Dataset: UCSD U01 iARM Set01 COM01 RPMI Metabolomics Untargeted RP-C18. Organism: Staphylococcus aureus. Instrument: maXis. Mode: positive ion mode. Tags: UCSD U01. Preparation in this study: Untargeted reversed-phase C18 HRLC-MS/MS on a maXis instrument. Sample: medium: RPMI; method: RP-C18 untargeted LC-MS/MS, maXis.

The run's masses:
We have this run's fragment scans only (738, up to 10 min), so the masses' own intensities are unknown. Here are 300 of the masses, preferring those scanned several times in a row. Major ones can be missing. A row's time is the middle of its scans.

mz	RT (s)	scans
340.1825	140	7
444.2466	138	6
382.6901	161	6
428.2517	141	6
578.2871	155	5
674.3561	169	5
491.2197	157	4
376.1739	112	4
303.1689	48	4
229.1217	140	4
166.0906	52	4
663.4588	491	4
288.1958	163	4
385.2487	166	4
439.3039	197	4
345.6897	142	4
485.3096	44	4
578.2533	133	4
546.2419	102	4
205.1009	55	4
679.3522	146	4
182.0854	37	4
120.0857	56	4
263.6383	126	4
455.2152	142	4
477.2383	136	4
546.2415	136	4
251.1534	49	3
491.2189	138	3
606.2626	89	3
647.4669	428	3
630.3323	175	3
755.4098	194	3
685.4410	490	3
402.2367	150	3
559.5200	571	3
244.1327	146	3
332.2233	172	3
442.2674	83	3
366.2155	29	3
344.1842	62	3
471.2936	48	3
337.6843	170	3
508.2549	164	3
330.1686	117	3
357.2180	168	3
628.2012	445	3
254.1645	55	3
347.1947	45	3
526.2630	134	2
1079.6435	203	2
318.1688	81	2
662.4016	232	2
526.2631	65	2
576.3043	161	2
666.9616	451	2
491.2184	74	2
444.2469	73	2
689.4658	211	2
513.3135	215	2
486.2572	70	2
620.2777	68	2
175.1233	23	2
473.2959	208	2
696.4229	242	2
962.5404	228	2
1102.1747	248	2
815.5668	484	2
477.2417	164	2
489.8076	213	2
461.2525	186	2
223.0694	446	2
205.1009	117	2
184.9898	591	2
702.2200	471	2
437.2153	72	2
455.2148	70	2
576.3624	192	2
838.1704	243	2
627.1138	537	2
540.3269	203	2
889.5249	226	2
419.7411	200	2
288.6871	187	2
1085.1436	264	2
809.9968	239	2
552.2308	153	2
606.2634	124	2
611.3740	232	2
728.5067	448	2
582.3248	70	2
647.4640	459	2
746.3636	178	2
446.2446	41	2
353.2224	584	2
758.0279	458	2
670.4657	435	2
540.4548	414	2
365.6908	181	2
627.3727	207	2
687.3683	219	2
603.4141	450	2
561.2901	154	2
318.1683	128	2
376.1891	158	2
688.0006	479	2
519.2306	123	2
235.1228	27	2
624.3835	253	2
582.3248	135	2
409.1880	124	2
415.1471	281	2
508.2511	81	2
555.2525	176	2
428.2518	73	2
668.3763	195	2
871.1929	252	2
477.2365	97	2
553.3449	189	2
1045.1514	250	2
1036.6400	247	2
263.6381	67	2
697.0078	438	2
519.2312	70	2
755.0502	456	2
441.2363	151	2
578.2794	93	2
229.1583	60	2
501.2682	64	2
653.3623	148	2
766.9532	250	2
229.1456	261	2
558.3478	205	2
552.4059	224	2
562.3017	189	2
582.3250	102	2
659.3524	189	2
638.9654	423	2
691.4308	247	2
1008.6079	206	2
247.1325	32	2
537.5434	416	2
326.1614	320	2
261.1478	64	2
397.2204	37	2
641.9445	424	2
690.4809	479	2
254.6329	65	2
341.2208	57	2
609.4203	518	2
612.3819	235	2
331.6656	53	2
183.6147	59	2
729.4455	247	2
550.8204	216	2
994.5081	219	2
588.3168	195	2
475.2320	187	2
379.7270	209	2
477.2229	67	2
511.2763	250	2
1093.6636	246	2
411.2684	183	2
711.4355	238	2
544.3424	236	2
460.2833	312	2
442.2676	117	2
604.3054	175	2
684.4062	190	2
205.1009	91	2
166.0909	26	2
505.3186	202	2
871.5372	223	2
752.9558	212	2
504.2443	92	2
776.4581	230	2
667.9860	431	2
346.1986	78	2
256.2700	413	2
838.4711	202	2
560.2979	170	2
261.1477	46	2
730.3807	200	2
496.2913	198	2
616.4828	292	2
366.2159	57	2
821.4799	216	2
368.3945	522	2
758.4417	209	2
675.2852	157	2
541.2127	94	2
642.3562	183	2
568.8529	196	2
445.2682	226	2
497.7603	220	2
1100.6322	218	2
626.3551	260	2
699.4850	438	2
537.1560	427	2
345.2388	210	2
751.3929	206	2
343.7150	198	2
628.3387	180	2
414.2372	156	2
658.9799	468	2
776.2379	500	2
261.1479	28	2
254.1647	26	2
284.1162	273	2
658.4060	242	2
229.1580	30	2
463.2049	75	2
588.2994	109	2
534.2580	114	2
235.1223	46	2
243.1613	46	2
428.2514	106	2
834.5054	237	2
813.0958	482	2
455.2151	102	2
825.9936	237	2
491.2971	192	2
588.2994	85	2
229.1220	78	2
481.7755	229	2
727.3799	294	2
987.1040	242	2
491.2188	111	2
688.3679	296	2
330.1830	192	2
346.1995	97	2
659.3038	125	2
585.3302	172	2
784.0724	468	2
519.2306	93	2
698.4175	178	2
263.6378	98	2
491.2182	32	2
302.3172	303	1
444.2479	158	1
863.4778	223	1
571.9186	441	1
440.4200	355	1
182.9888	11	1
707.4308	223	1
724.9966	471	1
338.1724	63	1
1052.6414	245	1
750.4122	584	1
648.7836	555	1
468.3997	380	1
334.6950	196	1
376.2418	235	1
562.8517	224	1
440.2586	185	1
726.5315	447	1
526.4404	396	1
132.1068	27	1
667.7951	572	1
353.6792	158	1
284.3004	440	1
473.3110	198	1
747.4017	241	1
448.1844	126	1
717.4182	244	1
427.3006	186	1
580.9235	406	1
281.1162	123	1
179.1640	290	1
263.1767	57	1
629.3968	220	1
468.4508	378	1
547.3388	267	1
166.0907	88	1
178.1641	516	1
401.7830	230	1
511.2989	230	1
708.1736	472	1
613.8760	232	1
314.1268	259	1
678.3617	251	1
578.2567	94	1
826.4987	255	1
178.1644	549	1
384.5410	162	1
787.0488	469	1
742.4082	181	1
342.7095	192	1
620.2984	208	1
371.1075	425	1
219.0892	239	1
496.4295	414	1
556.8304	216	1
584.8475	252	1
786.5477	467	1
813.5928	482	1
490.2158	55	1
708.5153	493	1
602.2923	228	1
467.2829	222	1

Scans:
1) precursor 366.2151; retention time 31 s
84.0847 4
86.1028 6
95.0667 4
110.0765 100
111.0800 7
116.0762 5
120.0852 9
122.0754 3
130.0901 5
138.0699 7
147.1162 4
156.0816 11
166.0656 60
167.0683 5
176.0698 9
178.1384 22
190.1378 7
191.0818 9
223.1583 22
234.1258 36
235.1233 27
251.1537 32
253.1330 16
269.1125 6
Ion C17H28N5O4+, likely [M+H]+ of C17H27N5O4; structure open. This scan alone may not settle the call. (p = 0.88).
Chance of each structure for C17H27N5O4 [M+H]+:
38% CC(C)CC(N)C(=O)NC(Cc1cnc[nH]1)C(=O)N1CCCC1C(=O)O
9% CCC(C)C(N)C(=O)NC(Cc1cnc[nH]1)C(=O)N1CCCC1C(=O)O
53% not listed
Assigned peaks:
m/z 253.1330 C16H17N2O+
m/z 235.1233 C16H15N2+
m/z 191.0818 C10H11N2O2+
m/z 176.0698 C10H10NO2+
m/z 166.0656 C12H8N+
m/z 156.0816 C11H10N+

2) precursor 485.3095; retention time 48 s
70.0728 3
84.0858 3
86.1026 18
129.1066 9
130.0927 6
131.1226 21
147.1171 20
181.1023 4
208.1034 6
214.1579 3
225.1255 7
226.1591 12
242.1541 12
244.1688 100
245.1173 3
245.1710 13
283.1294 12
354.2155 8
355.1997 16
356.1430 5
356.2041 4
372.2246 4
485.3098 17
Ion C22H41N6O6+, likely [M+H]+ of C22H40N6O6; structure open. (p = 0.78).
Assigned peaks:
m/z 485.3098 C22H41N6O6+ (precursor)
m/z 283.1294 C13H19N2O5+
m/z 244.1688 C16H22NO+
m/z 242.1541 C16H20NO+
m/z 226.1591 C16H20N+
m/z 208.1034 C5H14N5O4+
m/z 181.1023 C14H13+
m/z 147.1171 C11H15+

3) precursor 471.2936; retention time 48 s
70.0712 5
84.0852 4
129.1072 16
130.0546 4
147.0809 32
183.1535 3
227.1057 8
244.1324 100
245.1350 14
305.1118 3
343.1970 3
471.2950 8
Ion C21H39N6O6+, likely [M+H]+ of C21H38N6O6; structure open. (p = 0.80).
Chance of each structure for C21H38N6O6 [M+H]+:
18% CC(C)C(NC(=O)C(N)CCCCN)C(=O)N1CCCC1C(=O)NC(CCC(N)=O)C(=O)O (in silico)
82% not listed
Assigned peaks:
m/z 471.2950 C21H39N6O6+ (precursor)
m/z 244.1324 C15H18NO2+
m/z 147.0809 C10H11O+

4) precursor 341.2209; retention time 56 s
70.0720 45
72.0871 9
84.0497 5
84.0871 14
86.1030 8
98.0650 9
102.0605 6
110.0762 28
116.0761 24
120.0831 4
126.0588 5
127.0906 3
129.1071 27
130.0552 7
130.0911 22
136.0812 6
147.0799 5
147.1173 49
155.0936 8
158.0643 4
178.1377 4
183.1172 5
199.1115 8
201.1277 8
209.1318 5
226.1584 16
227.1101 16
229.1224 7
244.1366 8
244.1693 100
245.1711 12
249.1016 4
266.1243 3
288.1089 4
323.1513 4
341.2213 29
Likely prolylprolyllysine, NCCCCC(NC(=O)C1CCCN1C(=O)C1CCCN1)C(=O)O or a close isomer (C16H28N4O4, [M+H]+).

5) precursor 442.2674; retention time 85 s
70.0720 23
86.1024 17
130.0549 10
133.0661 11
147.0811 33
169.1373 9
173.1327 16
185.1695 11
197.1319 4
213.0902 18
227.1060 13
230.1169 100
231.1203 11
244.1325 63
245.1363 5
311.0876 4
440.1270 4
Ion C20H36N5O6+, likely [M+H]+ of C20H35N5O6; structure open. (p = 0.93).
Chance of each structure for C20H35N5O6 [M+H]+:
8% CCC(C)C(N)C(=O)NC(C(=O)N1CCCC1C(=O)NC(CC(N)=O)C(=O)O)C(C)C (in silico)
4% CC(C)CC(N)C(=O)NC(C(=O)N1CCCC1C(=O)NC(CC(N)=O)C(=O)O)C(C)C (in silico)
88% not listed
Assigned peaks:
m/z 230.1169 C14H16NO2+
m/z 227.1060 C15H15O2+
m/z 213.0902 C14H13O2+
m/z 197.1319 C15H17+
m/z 173.1327 C13H17+
m/z 147.0811 C10H11O+
m/z 133.0661 C9H9O+

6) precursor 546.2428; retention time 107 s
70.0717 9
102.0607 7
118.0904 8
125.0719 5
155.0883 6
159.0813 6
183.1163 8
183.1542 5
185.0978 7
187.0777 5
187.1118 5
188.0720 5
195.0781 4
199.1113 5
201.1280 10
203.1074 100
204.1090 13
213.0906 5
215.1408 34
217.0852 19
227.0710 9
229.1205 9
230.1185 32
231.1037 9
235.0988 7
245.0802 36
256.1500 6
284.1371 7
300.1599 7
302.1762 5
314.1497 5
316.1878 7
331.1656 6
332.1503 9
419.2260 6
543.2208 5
Ion C22H36N5O11+, likely [M+H]+ of C22H35N5O11; structure open. This scan alone may not settle the call. (p = 0.83).
Chance of each structure for C22H35N5O11 [M+H]+:
11% CC(C)C(NC(=O)C(CCC(=O)O)NC(=O)C(N)CC(=O)O)C(=O)N1CCCC1C(=O)NC(CO)C(=O)O (in silico)
3% CC(C)C(NC(=O)C(CC(=O)O)NC(=O)C(N)CCC(=O)O)C(=O)N1CCCC1C(=O)NC(CO)C(=O)O (in silico)
86% not listed
Assigned peaks:
m/z 332.1503 C18H22NO5+
m/z 331.1656 C18H23N2O4+
m/z 302.1762 C18H24NO3+
m/z 300.1599 C18H22NO3+
m/z 256.1500 C8H22N3O6+
m/z 231.1037 C14H15O3+
m/z 230.1185 C14H16NO2+
m/z 227.0710 C14H11O3+
m/z 217.0852 C13H13O3+
m/z 215.1408 C10H19N2O3+
m/z 213.0906 C14H13O2+
m/z 203.1074 C13H15O2+
m/z 201.1280 C14H17O+
m/z 199.1113 C14H15O+
m/z 195.0781 C9H11N2O3+
m/z 188.0720 C11H10NO2+
m/z 187.1118 C13H15O+
m/z 185.0978 C13H13O+
m/z 183.1163 C14H15+
m/z 159.0813 C11H11O+
m/z 125.0719 C6H9N2O+

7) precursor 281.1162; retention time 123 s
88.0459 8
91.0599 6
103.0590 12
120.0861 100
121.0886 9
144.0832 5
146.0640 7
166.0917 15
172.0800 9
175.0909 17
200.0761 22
Likely Asp-Phe, NC(CC(=O)O)C(=O)NC(Cc1ccccc1)C(=O)O or a close isomer (C13H16N2O5, [M+H]+).

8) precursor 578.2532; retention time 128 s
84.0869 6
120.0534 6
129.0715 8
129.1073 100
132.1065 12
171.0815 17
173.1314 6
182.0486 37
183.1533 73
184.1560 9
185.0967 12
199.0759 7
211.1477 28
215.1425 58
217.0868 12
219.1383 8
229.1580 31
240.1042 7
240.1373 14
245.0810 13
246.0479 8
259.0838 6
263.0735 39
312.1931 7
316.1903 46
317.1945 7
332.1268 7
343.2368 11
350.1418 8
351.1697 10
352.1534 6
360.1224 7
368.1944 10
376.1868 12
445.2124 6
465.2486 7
Ion C23H40N5O10S+, likely [M+H]+ of C23H39N5O10S; structure open. (p = 0.92). Class: Polypeptides.
Assigned peaks:
m/z 465.2486 C20H37N2O10+
m/z 229.1580 C16H21O+
m/z 219.1383 C14H19O2+
m/z 217.0868 C13H13O3+
m/z 215.1425 C15H19O+
m/z 211.1477 C16H19+
m/z 185.0967 C13H13O+
m/z 173.1314 C13H17+
m/z 171.0815 C12H11O+
m/z 129.0715 C10H9+

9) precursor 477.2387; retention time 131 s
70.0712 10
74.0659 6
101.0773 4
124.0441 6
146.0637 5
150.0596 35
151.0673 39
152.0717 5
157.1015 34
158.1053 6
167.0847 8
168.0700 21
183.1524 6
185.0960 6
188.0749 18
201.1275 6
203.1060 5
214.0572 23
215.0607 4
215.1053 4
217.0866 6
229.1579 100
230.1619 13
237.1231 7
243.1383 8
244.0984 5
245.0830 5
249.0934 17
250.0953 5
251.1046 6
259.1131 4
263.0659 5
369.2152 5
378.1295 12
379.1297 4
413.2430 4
Ion C20H37N4O7S+, likely [M+H]+ of C20H36N4O7S; structure open. This scan alone may not settle the call. (p = 0.82).
Chance of each structure for C20H36N4O7S [M+H]+:
7% CCC(C)C(NC(=O)C1CCCN1C(=O)C(CCS(C)=O)NC(=O)C(N)C(C)O)C(=O)O (in silico)
3% CC(C)CC(NC(=O)C1CCCN1C(=O)C(CCS(C)=O)NC(=O)C(N)C(C)O)C(=O)O (in silico)
90% not listed
Assigned peaks:
m/z 379.1297 C13H23N4O7S+
m/z 378.1295 C14H24N3O7S+
m/z 263.0659 C4H15N4O7S+
m/z 243.1383 C16H19O2+
m/z 237.1231 C12H17N2O3+
m/z 229.1579 C16H21O+
m/z 217.0866 C13H13O3+
m/z 203.1060 C13H15O2+
m/z 201.1275 C14H17O+
m/z 188.0749 C8H14NO2S+
m/z 185.0960 C13H13O+
m/z 168.0700 C5H14NO3S+
m/z 157.1015 C12H13+
m/z 150.0596 C5H12NO2S+
m/z 146.0637 C6H12NOS+
m/z 124.0441 C3H10NO2S+

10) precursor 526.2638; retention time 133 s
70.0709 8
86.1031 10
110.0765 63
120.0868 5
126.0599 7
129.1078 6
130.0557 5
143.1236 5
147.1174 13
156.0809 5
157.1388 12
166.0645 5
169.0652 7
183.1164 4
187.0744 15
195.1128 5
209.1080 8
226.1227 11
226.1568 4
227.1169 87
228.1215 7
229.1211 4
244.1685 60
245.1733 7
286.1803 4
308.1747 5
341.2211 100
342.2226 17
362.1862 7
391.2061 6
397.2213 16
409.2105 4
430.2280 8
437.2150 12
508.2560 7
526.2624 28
Tentatively CC(C)CC(NC(=O)CNC(=O)C(N)CCC(=O)O)C(=O)NC(Cc1cnc[nH]1)C(=O)NC(C)C(=O)O or a related isomer (C22H35N7O8, [M+H]+). (p = 0.52). Class: Polypeptides.
Chance of each structure for C22H35N7O8 [M+H]+:
24% CC(C)CC(NC(=O)CNC(=O)C(N)CCC(=O)O)C(=O)NC(Cc1cnc[nH]1)C(=O)NC(C)C(=O)O
3% CCC(C)C(NC(=O)CNC(=O)C(N)CCC(=O)O)C(=O)NC(Cc1cnc[nH]1)C(=O)NC(C)C(=O)O (in silico)
73% not listed
Assigned peaks:
m/z 526.2624 C22H36N7O8+ (precursor)
m/z 508.2560 C22H34N7O7+
m/z 437.2150 C19H29N6O6+
m/z 430.2280 C18H32N5O7+
m/z 409.2105 C19H29N4O6+
m/z 226.1227 C15H16NO+
m/z 209.1080 C14H13N2+
m/z 195.1128 C10H15N2O2+
m/z 183.1164 C14H15+
m/z 169.0652 C12H9O+
m/z 166.0645 C12H8N+
m/z 156.0809 C11H10N+
m/z 147.1174 C11H15+

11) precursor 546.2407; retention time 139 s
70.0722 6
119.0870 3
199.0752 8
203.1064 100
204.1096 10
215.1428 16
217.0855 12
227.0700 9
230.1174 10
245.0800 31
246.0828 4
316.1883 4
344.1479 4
Ion C22H36N5O11+, likely [M+H]+ of C22H35N5O11; structure open. (p = 0.90).
Chance of each structure for C22H35N5O11 [M+H]+:
13% CC(C)C(NC(=O)C(CCC(=O)O)NC(=O)C(N)CC(=O)O)C(=O)N1CCCC1C(=O)NC(CO)C(=O)O (in silico)
4% CC(C)C(NC(=O)C(CC(=O)O)NC(=O)C(N)CCC(=O)O)C(=O)N1CCCC1C(=O)NC(CO)C(=O)O (in silico)
83% not listed
Assigned peaks:
m/z 230.1174 C14H16NO2+
m/z 227.0700 C14H11O3+
m/z 217.0855 C13H13O3+
m/z 215.1428 C15H19O+
m/z 203.1064 C13H15O2+
m/z 199.0752 C13H11O2+

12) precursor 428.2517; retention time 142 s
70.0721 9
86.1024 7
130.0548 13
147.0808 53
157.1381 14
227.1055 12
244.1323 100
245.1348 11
Ion C19H34N5O6+, likely [M+H]+ of C19H33N5O6; structure open. (p = 0.97). Class: Polypeptides.
Chance of each structure for C19H33N5O6 [M+H]+:
13% CCC(C)C(NC(=O)C(C)N)C(=O)N1CCCC1C(=O)NC(CCC(N)=O)C(=O)O (in silico)
8% CC(C)CC(NC(=O)C(C)N)C(=O)N1CCCC1C(=O)NC(CCC(N)=O)C(=O)O (in silico)
79% not listed
Assigned peaks:
m/z 147.0808 C10H11O+

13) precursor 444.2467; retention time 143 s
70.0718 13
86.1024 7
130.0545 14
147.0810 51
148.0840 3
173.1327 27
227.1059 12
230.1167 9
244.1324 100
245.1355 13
Ion C19H34N5O7+, likely [M+H]+ of C19H33N5O7; structure open. (p = 0.99).
Chance of each structure for C19H33N5O7 [M+H]+:
13% CCC(C)C(NC(=O)C(N)CO)C(=O)N1CCCC1C(=O)NC(CCC(N)=O)C(=O)O (in silico)
6% CC(C)CC(NC(=O)C(N)CO)C(=O)N1CCCC1C(=O)NC(CCC(N)=O)C(=O)O (in silico)
81% not listed
Assigned peaks:
m/z 244.1324 C15H18NO2+
m/z 230.1167 C14H16NO2+
m/z 227.1059 C15H15O2+
m/z 173.1327 C13H17+
m/z 147.0810 C10H11O+

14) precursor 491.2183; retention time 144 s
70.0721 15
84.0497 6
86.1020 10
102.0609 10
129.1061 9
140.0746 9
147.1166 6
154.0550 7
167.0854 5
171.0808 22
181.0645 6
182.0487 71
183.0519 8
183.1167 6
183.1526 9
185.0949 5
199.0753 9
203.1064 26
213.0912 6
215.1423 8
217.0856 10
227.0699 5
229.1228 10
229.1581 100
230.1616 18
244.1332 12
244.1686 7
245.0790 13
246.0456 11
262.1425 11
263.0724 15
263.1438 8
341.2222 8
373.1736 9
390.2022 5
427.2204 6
Ion C20H35N4O8S+, likely [M+H]+ of C20H34N4O8S; structure open. (p = 0.87). Class: Polypeptides. This scan alone may not settle the call.
Assigned peaks:
m/z 244.1686 C16H22NO+
m/z 244.1332 C15H18NO2+
m/z 229.1581 C16H21O+
m/z 229.1228 C15H17O2+
m/z 217.0856 C13H13O3+
m/z 215.1423 C15H19O+
m/z 203.1064 C13H15O2+
m/z 183.1167 C14H15+
m/z 182.0487 C5H12NO4S+
m/z 171.0808 C12H11O+
m/z 154.0550 C4H12NO3S+
m/z 147.1166 C11H15+

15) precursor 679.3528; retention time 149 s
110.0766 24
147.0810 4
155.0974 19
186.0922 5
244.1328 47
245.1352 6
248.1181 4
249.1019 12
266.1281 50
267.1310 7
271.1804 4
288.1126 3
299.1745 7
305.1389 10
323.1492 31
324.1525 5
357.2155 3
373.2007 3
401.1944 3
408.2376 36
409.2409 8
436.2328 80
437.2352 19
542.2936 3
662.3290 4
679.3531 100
Ion C29H47N10O9+, likely [M+H]+ of C29H46N10O9; structure open. (p = 0.98). Class: Polypeptides.
Chance of each structure for C29H46N10O9 [M+H]+:
46% CC(C)CC(NC(=O)CNC(=O)C(CCC(N)=O)NC(=O)C(N)Cc1cnc[nH]1)C(=O)N1CCCC1C(=O)NC(CCC(N)=O)C(=O)O
5% CCC(C)C(NC(=O)CNC(=O)C(CCC(N)=O)NC(=O)C(N)Cc1cnc[nH]1)C(=O)N1CCCC1C(=O)NC(CCC(N)=O)C(=O)O (in silico)
49% not listed
Assigned peaks:
m/z 679.3531 C29H47N10O9+ (precursor)
m/z 662.3290 C29H44N9O9+
m/z 271.1804 C17H23N2O+
m/z 266.1281 C16H16N3O+
m/z 249.1019 C16H13N2O+
m/z 248.1181 C16H14N3+
m/z 186.0922 C12H12NO+
m/z 147.0810 C10H11O+

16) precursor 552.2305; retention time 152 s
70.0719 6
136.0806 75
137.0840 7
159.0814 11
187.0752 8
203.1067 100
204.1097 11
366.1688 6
Tentatively CC(NC(=O)C(N)CC(=O)O)C(=O)NC(Cc1ccc(O)cc1)C(=O)N1CCCC1C(=O)NC(CO)C(=O)O or a related isomer (C24H33N5O10, [M+H]+). (p = 0.55). Class: Polypeptides.
Assigned peaks:
m/z 203.1067 C13H15O2+
m/z 187.0752 C12H11O2+
m/z 159.0814 C11H11O+

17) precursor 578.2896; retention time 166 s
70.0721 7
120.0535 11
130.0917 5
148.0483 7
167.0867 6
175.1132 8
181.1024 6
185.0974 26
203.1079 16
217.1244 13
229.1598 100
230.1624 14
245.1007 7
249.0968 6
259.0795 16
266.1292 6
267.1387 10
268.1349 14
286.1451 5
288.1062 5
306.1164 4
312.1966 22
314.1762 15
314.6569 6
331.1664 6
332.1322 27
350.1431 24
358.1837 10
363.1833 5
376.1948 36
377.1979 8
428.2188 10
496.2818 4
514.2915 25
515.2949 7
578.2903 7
Ion C24H44N5O9S+, likely [M+H]+ of C24H43N5O9S; structure open. This scan alone may not settle the call. (p = 0.77).
Assigned peaks:
m/z 578.2903 C24H44N5O9S+ (precursor)
m/z 350.1431 C14H24NO9+
m/z 332.1322 C14H22NO8+
m/z 229.1598 C16H21O+
m/z 203.1079 C13H15O2+
m/z 185.0974 C13H13O+
m/z 175.1132 C12H15O+

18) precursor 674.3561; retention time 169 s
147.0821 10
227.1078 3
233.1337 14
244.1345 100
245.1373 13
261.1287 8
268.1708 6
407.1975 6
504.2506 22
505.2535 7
Ion C32H48N7O9+, likely [M+H]+ of C32H47N7O9; structure open. (p = 0.98).
Chance of each structure for C32H47N7O9 [M+H]+:
45% CC(N)C(=O)NC(C(=O)N1CCCC1C(=O)NC(Cc1ccc(O)cc1)C(=O)N1CCCC1C(=O)NC(CCC(N)=O)C(=O)O)C(C)C
55% not listed
Assigned peaks:
m/z 147.0821 C10H11O+

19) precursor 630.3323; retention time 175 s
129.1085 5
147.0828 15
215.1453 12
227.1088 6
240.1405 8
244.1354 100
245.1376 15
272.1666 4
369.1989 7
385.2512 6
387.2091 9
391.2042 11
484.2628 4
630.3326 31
Ion C30H44N7O8+, likely [M+H]+ of C30H43N7O8; structure open. (p = 0.98). Class: Polypeptides.
Chance of each structure for C30H43N7O8 [M+H]+:
22% NCCCCC(NC(=O)C1CCC(=O)N1)C(=O)NC(Cc1ccccc1)C(=O)N1CCCC1C(=O)NC(CCC(N)=O)C(=O)O (in silico)
78% not listed
Assigned peaks:
m/z 630.3326 C30H44N7O8+ (precursor)
m/z 215.1453 C15H19O+

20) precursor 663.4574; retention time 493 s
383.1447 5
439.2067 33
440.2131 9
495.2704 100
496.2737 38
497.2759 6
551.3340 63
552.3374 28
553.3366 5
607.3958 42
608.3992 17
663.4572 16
Neutral formula C42H63O4P ([M+H]+); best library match Tris(2,4-di-tert-butylphenyl)phosphate, SMILES C(C)(C)(C)c1ccc(OP(=O)(Oc2ccc(C(C)(C)C)cc2C(C)(C)C)Oc2ccc(C(C)(C)C)cc2C(C)(C)C)c(C(C)(C)C)c1. Class: Organic acids and derivatives / Organic phosphoric acids and derivatives.
Assigned peaks:
m/z 663.4572 C42H64O4P+ (precursor)
m/z 607.3958 C38H56O4P+
m/z 551.3340 C34H48O4P+
m/z 495.2704 C30H40O4P+
m/z 439.2067 C26H32O4P+
m/z 383.1447 C22H24O4P+

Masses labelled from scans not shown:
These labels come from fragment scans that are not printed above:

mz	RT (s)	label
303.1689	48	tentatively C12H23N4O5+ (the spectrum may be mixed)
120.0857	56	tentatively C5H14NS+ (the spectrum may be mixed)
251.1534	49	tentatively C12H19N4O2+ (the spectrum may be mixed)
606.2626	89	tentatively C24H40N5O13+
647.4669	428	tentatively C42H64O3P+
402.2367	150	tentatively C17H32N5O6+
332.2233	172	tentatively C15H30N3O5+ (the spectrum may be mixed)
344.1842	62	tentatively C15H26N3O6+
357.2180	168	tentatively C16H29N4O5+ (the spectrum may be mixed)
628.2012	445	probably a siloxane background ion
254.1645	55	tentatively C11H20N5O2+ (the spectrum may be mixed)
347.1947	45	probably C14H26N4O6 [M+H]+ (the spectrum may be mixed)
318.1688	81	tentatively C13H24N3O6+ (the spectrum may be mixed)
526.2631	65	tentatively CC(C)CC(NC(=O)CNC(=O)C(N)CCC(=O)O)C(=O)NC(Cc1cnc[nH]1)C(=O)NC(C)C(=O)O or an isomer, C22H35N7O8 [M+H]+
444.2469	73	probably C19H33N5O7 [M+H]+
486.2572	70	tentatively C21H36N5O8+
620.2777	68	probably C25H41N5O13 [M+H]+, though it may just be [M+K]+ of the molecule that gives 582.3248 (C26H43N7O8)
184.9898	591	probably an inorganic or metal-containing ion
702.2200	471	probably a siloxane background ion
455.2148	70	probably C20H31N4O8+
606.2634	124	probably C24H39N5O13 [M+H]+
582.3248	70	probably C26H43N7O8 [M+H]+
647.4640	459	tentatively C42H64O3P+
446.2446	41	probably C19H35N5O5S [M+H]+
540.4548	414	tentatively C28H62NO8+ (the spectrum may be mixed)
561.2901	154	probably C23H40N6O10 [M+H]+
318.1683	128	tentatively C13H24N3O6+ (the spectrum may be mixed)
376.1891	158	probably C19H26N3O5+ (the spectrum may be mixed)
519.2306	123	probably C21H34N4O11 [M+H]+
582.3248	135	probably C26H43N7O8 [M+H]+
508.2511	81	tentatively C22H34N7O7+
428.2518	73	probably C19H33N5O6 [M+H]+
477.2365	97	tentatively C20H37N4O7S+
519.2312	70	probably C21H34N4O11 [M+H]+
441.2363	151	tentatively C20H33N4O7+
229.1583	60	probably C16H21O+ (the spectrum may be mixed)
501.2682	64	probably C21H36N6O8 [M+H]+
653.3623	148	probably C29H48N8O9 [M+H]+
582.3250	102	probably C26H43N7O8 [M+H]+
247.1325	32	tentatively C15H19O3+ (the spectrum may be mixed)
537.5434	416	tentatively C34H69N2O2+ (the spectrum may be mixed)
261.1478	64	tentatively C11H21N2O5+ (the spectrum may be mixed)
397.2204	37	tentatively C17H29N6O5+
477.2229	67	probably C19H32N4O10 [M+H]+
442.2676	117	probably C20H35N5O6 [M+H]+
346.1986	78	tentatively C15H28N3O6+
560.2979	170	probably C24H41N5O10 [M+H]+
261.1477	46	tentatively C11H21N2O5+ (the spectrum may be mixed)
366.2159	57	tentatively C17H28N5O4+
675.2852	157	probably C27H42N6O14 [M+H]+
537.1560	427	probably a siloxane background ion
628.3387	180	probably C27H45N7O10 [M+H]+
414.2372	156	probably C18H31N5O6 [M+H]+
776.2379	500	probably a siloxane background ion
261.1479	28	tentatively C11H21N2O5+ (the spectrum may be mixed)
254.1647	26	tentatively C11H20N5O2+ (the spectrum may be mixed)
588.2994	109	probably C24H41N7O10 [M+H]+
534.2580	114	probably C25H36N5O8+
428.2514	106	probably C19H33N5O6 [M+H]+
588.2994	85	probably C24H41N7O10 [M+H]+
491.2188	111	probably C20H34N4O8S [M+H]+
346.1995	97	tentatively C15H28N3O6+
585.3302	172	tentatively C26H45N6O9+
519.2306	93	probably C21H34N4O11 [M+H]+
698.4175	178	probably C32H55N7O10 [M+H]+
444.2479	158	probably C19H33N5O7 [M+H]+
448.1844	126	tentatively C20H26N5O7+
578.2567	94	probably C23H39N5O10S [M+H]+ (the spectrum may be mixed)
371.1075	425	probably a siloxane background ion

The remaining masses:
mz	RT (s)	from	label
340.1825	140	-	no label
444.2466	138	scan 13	probably C19H33N5O7 [M+H]+
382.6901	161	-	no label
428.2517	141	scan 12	probably C19H33N5O6 [M+H]+
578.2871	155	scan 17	probably C24H43N5O9S [M+H]+
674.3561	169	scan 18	probably C32H47N7O9 [M+H]+
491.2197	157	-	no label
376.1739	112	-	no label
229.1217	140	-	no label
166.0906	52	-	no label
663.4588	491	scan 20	putatively Tris(2,4-di-tert-butylphenyl)phosphate, C42H63O4P [M+H]+, usually a lab contaminant
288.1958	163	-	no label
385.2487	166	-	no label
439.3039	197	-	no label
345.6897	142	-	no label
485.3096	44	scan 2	probably C22H40N6O6 [M+H]+
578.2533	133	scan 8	probably C23H39N5O10S [M+H]+
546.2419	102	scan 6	probably C22H35N5O11 [M+H]+
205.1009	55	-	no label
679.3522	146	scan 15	probably C29H46N10O9 [M+H]+
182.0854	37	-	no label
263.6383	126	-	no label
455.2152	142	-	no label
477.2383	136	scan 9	probably C20H36N4O7S [M+H]+
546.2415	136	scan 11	probably C22H35N5O11 [M+H]+
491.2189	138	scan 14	probably C20H34N4O8S [M+H]+
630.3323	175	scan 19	probably C30H43N7O8 [M+H]+
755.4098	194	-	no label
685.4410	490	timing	probably [M+Na]+ of the molecule that gives 663.4588 (putatively Tris(2,4-di-tert-butylphenyl)phosphate), usually a lab contaminant
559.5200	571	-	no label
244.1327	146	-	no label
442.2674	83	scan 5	probably C20H35N5O6 [M+H]+
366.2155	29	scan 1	probably C17H27N5O4 [M+H]+
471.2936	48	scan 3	probably C21H38N6O6 [M+H]+
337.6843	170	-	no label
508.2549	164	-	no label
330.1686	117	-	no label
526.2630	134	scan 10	tentatively CC(C)CC(NC(=O)CNC(=O)C(N)CCC(=O)O)C(=O)NC(Cc1cnc[nH]1)C(=O)NC(C)C(=O)O or an isomer, C22H35N7O8 [M+H]+
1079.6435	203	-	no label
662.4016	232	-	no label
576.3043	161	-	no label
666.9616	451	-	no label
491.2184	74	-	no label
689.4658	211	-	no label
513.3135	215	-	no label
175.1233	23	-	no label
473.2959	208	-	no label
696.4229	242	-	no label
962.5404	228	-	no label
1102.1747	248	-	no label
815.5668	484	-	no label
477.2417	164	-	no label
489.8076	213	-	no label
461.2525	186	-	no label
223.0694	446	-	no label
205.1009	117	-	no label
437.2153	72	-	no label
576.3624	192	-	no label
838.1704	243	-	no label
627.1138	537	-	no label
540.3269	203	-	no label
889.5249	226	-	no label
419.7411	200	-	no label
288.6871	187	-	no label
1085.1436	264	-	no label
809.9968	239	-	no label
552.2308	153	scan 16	tentatively CC(NC(=O)C(N)CC(=O)O)C(=O)NC(Cc1ccc(O)cc1)C(=O)N1CCCC1C(=O)NC(CO)C(=O)O or an isomer, C24H33N5O10 [M+H]+
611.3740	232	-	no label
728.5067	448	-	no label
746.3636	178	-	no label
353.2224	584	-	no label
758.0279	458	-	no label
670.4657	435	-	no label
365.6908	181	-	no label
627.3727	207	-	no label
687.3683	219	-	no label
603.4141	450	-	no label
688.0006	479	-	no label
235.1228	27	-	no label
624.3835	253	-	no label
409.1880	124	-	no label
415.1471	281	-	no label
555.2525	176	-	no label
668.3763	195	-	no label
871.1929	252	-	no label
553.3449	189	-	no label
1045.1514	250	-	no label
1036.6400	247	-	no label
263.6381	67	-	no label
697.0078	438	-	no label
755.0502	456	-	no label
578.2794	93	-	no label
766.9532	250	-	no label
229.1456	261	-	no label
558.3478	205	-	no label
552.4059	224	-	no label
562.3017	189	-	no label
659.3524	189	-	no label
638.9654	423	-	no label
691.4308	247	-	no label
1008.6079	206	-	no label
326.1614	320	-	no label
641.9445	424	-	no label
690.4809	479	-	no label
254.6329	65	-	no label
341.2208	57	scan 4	likely prolylprolyllysine or an isomer, C16H28N4O4 [M+H]+
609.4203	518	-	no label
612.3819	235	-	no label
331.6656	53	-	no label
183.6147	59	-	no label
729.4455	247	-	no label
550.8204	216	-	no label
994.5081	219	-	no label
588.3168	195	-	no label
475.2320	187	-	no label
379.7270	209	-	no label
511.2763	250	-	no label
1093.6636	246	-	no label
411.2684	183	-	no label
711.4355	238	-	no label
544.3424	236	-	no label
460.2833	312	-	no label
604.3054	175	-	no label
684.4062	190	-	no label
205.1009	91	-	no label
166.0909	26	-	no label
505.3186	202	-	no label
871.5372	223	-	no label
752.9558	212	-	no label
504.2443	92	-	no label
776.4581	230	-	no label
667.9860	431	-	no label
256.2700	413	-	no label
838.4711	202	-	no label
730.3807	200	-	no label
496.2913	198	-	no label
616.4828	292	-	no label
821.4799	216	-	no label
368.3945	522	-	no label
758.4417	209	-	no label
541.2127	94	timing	probably [M+Na]+ of the molecule that gives 519.2306 (C21H34N4O11)
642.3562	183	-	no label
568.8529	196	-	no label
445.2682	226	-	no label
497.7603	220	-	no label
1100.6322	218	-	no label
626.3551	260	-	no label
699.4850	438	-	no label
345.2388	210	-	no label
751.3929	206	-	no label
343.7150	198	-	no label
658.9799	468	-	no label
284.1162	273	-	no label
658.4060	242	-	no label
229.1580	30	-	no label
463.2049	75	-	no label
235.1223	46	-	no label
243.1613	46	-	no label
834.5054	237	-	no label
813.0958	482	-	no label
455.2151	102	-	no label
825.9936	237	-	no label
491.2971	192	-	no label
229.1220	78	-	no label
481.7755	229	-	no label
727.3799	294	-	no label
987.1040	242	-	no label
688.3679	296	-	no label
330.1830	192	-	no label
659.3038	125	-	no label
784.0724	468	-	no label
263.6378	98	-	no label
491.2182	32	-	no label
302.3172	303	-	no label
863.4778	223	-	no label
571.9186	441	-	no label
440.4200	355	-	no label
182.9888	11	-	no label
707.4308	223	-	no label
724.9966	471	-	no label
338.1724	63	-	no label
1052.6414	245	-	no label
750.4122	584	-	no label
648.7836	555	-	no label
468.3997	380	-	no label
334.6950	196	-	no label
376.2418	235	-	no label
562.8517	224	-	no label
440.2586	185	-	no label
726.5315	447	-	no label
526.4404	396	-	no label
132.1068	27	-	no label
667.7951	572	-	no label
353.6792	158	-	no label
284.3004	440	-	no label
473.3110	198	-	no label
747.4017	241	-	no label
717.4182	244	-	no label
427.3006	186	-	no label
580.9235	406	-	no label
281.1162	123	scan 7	likely Asp-Phe or an isomer, C13H16N2O5 [M+H]+
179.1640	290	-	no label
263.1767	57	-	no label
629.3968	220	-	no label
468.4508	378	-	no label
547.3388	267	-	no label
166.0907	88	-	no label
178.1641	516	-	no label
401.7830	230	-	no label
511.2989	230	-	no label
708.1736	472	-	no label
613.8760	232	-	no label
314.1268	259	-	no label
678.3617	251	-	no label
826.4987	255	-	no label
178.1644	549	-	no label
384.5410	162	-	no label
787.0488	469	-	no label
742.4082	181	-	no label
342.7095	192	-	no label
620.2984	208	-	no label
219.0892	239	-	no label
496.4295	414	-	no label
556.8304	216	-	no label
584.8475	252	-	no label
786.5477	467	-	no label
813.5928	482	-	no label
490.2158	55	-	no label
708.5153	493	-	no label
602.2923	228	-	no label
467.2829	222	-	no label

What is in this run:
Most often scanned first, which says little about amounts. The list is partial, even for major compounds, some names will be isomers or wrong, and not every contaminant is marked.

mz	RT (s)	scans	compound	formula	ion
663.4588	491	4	putatively Tris(2,4-di-tert-butylphenyl)phosphate, usually a lab contaminant	C42H63O4P	[M+H]+
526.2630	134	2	tentatively CC(C)CC(NC(=O)CNC(=O)C(N)CCC(=O)O)C(=O)NC(Cc1cnc[nH]1)C(=O)NC(C)C(=O)O or an isomer	C22H35N7O8	[M+H]+
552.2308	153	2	tentatively CC(NC(=O)C(N)CC(=O)O)C(=O)NC(Cc1ccc(O)cc1)C(=O)N1CCCC1C(=O)NC(CO)C(=O)O or an isomer	C24H33N5O10	[M+H]+
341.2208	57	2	likely prolylprolyllysine or an isomer	C16H28N4O4	[M+H]+
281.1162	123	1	likely Asp-Phe or an isomer	C13H16N2O5	[M+H]+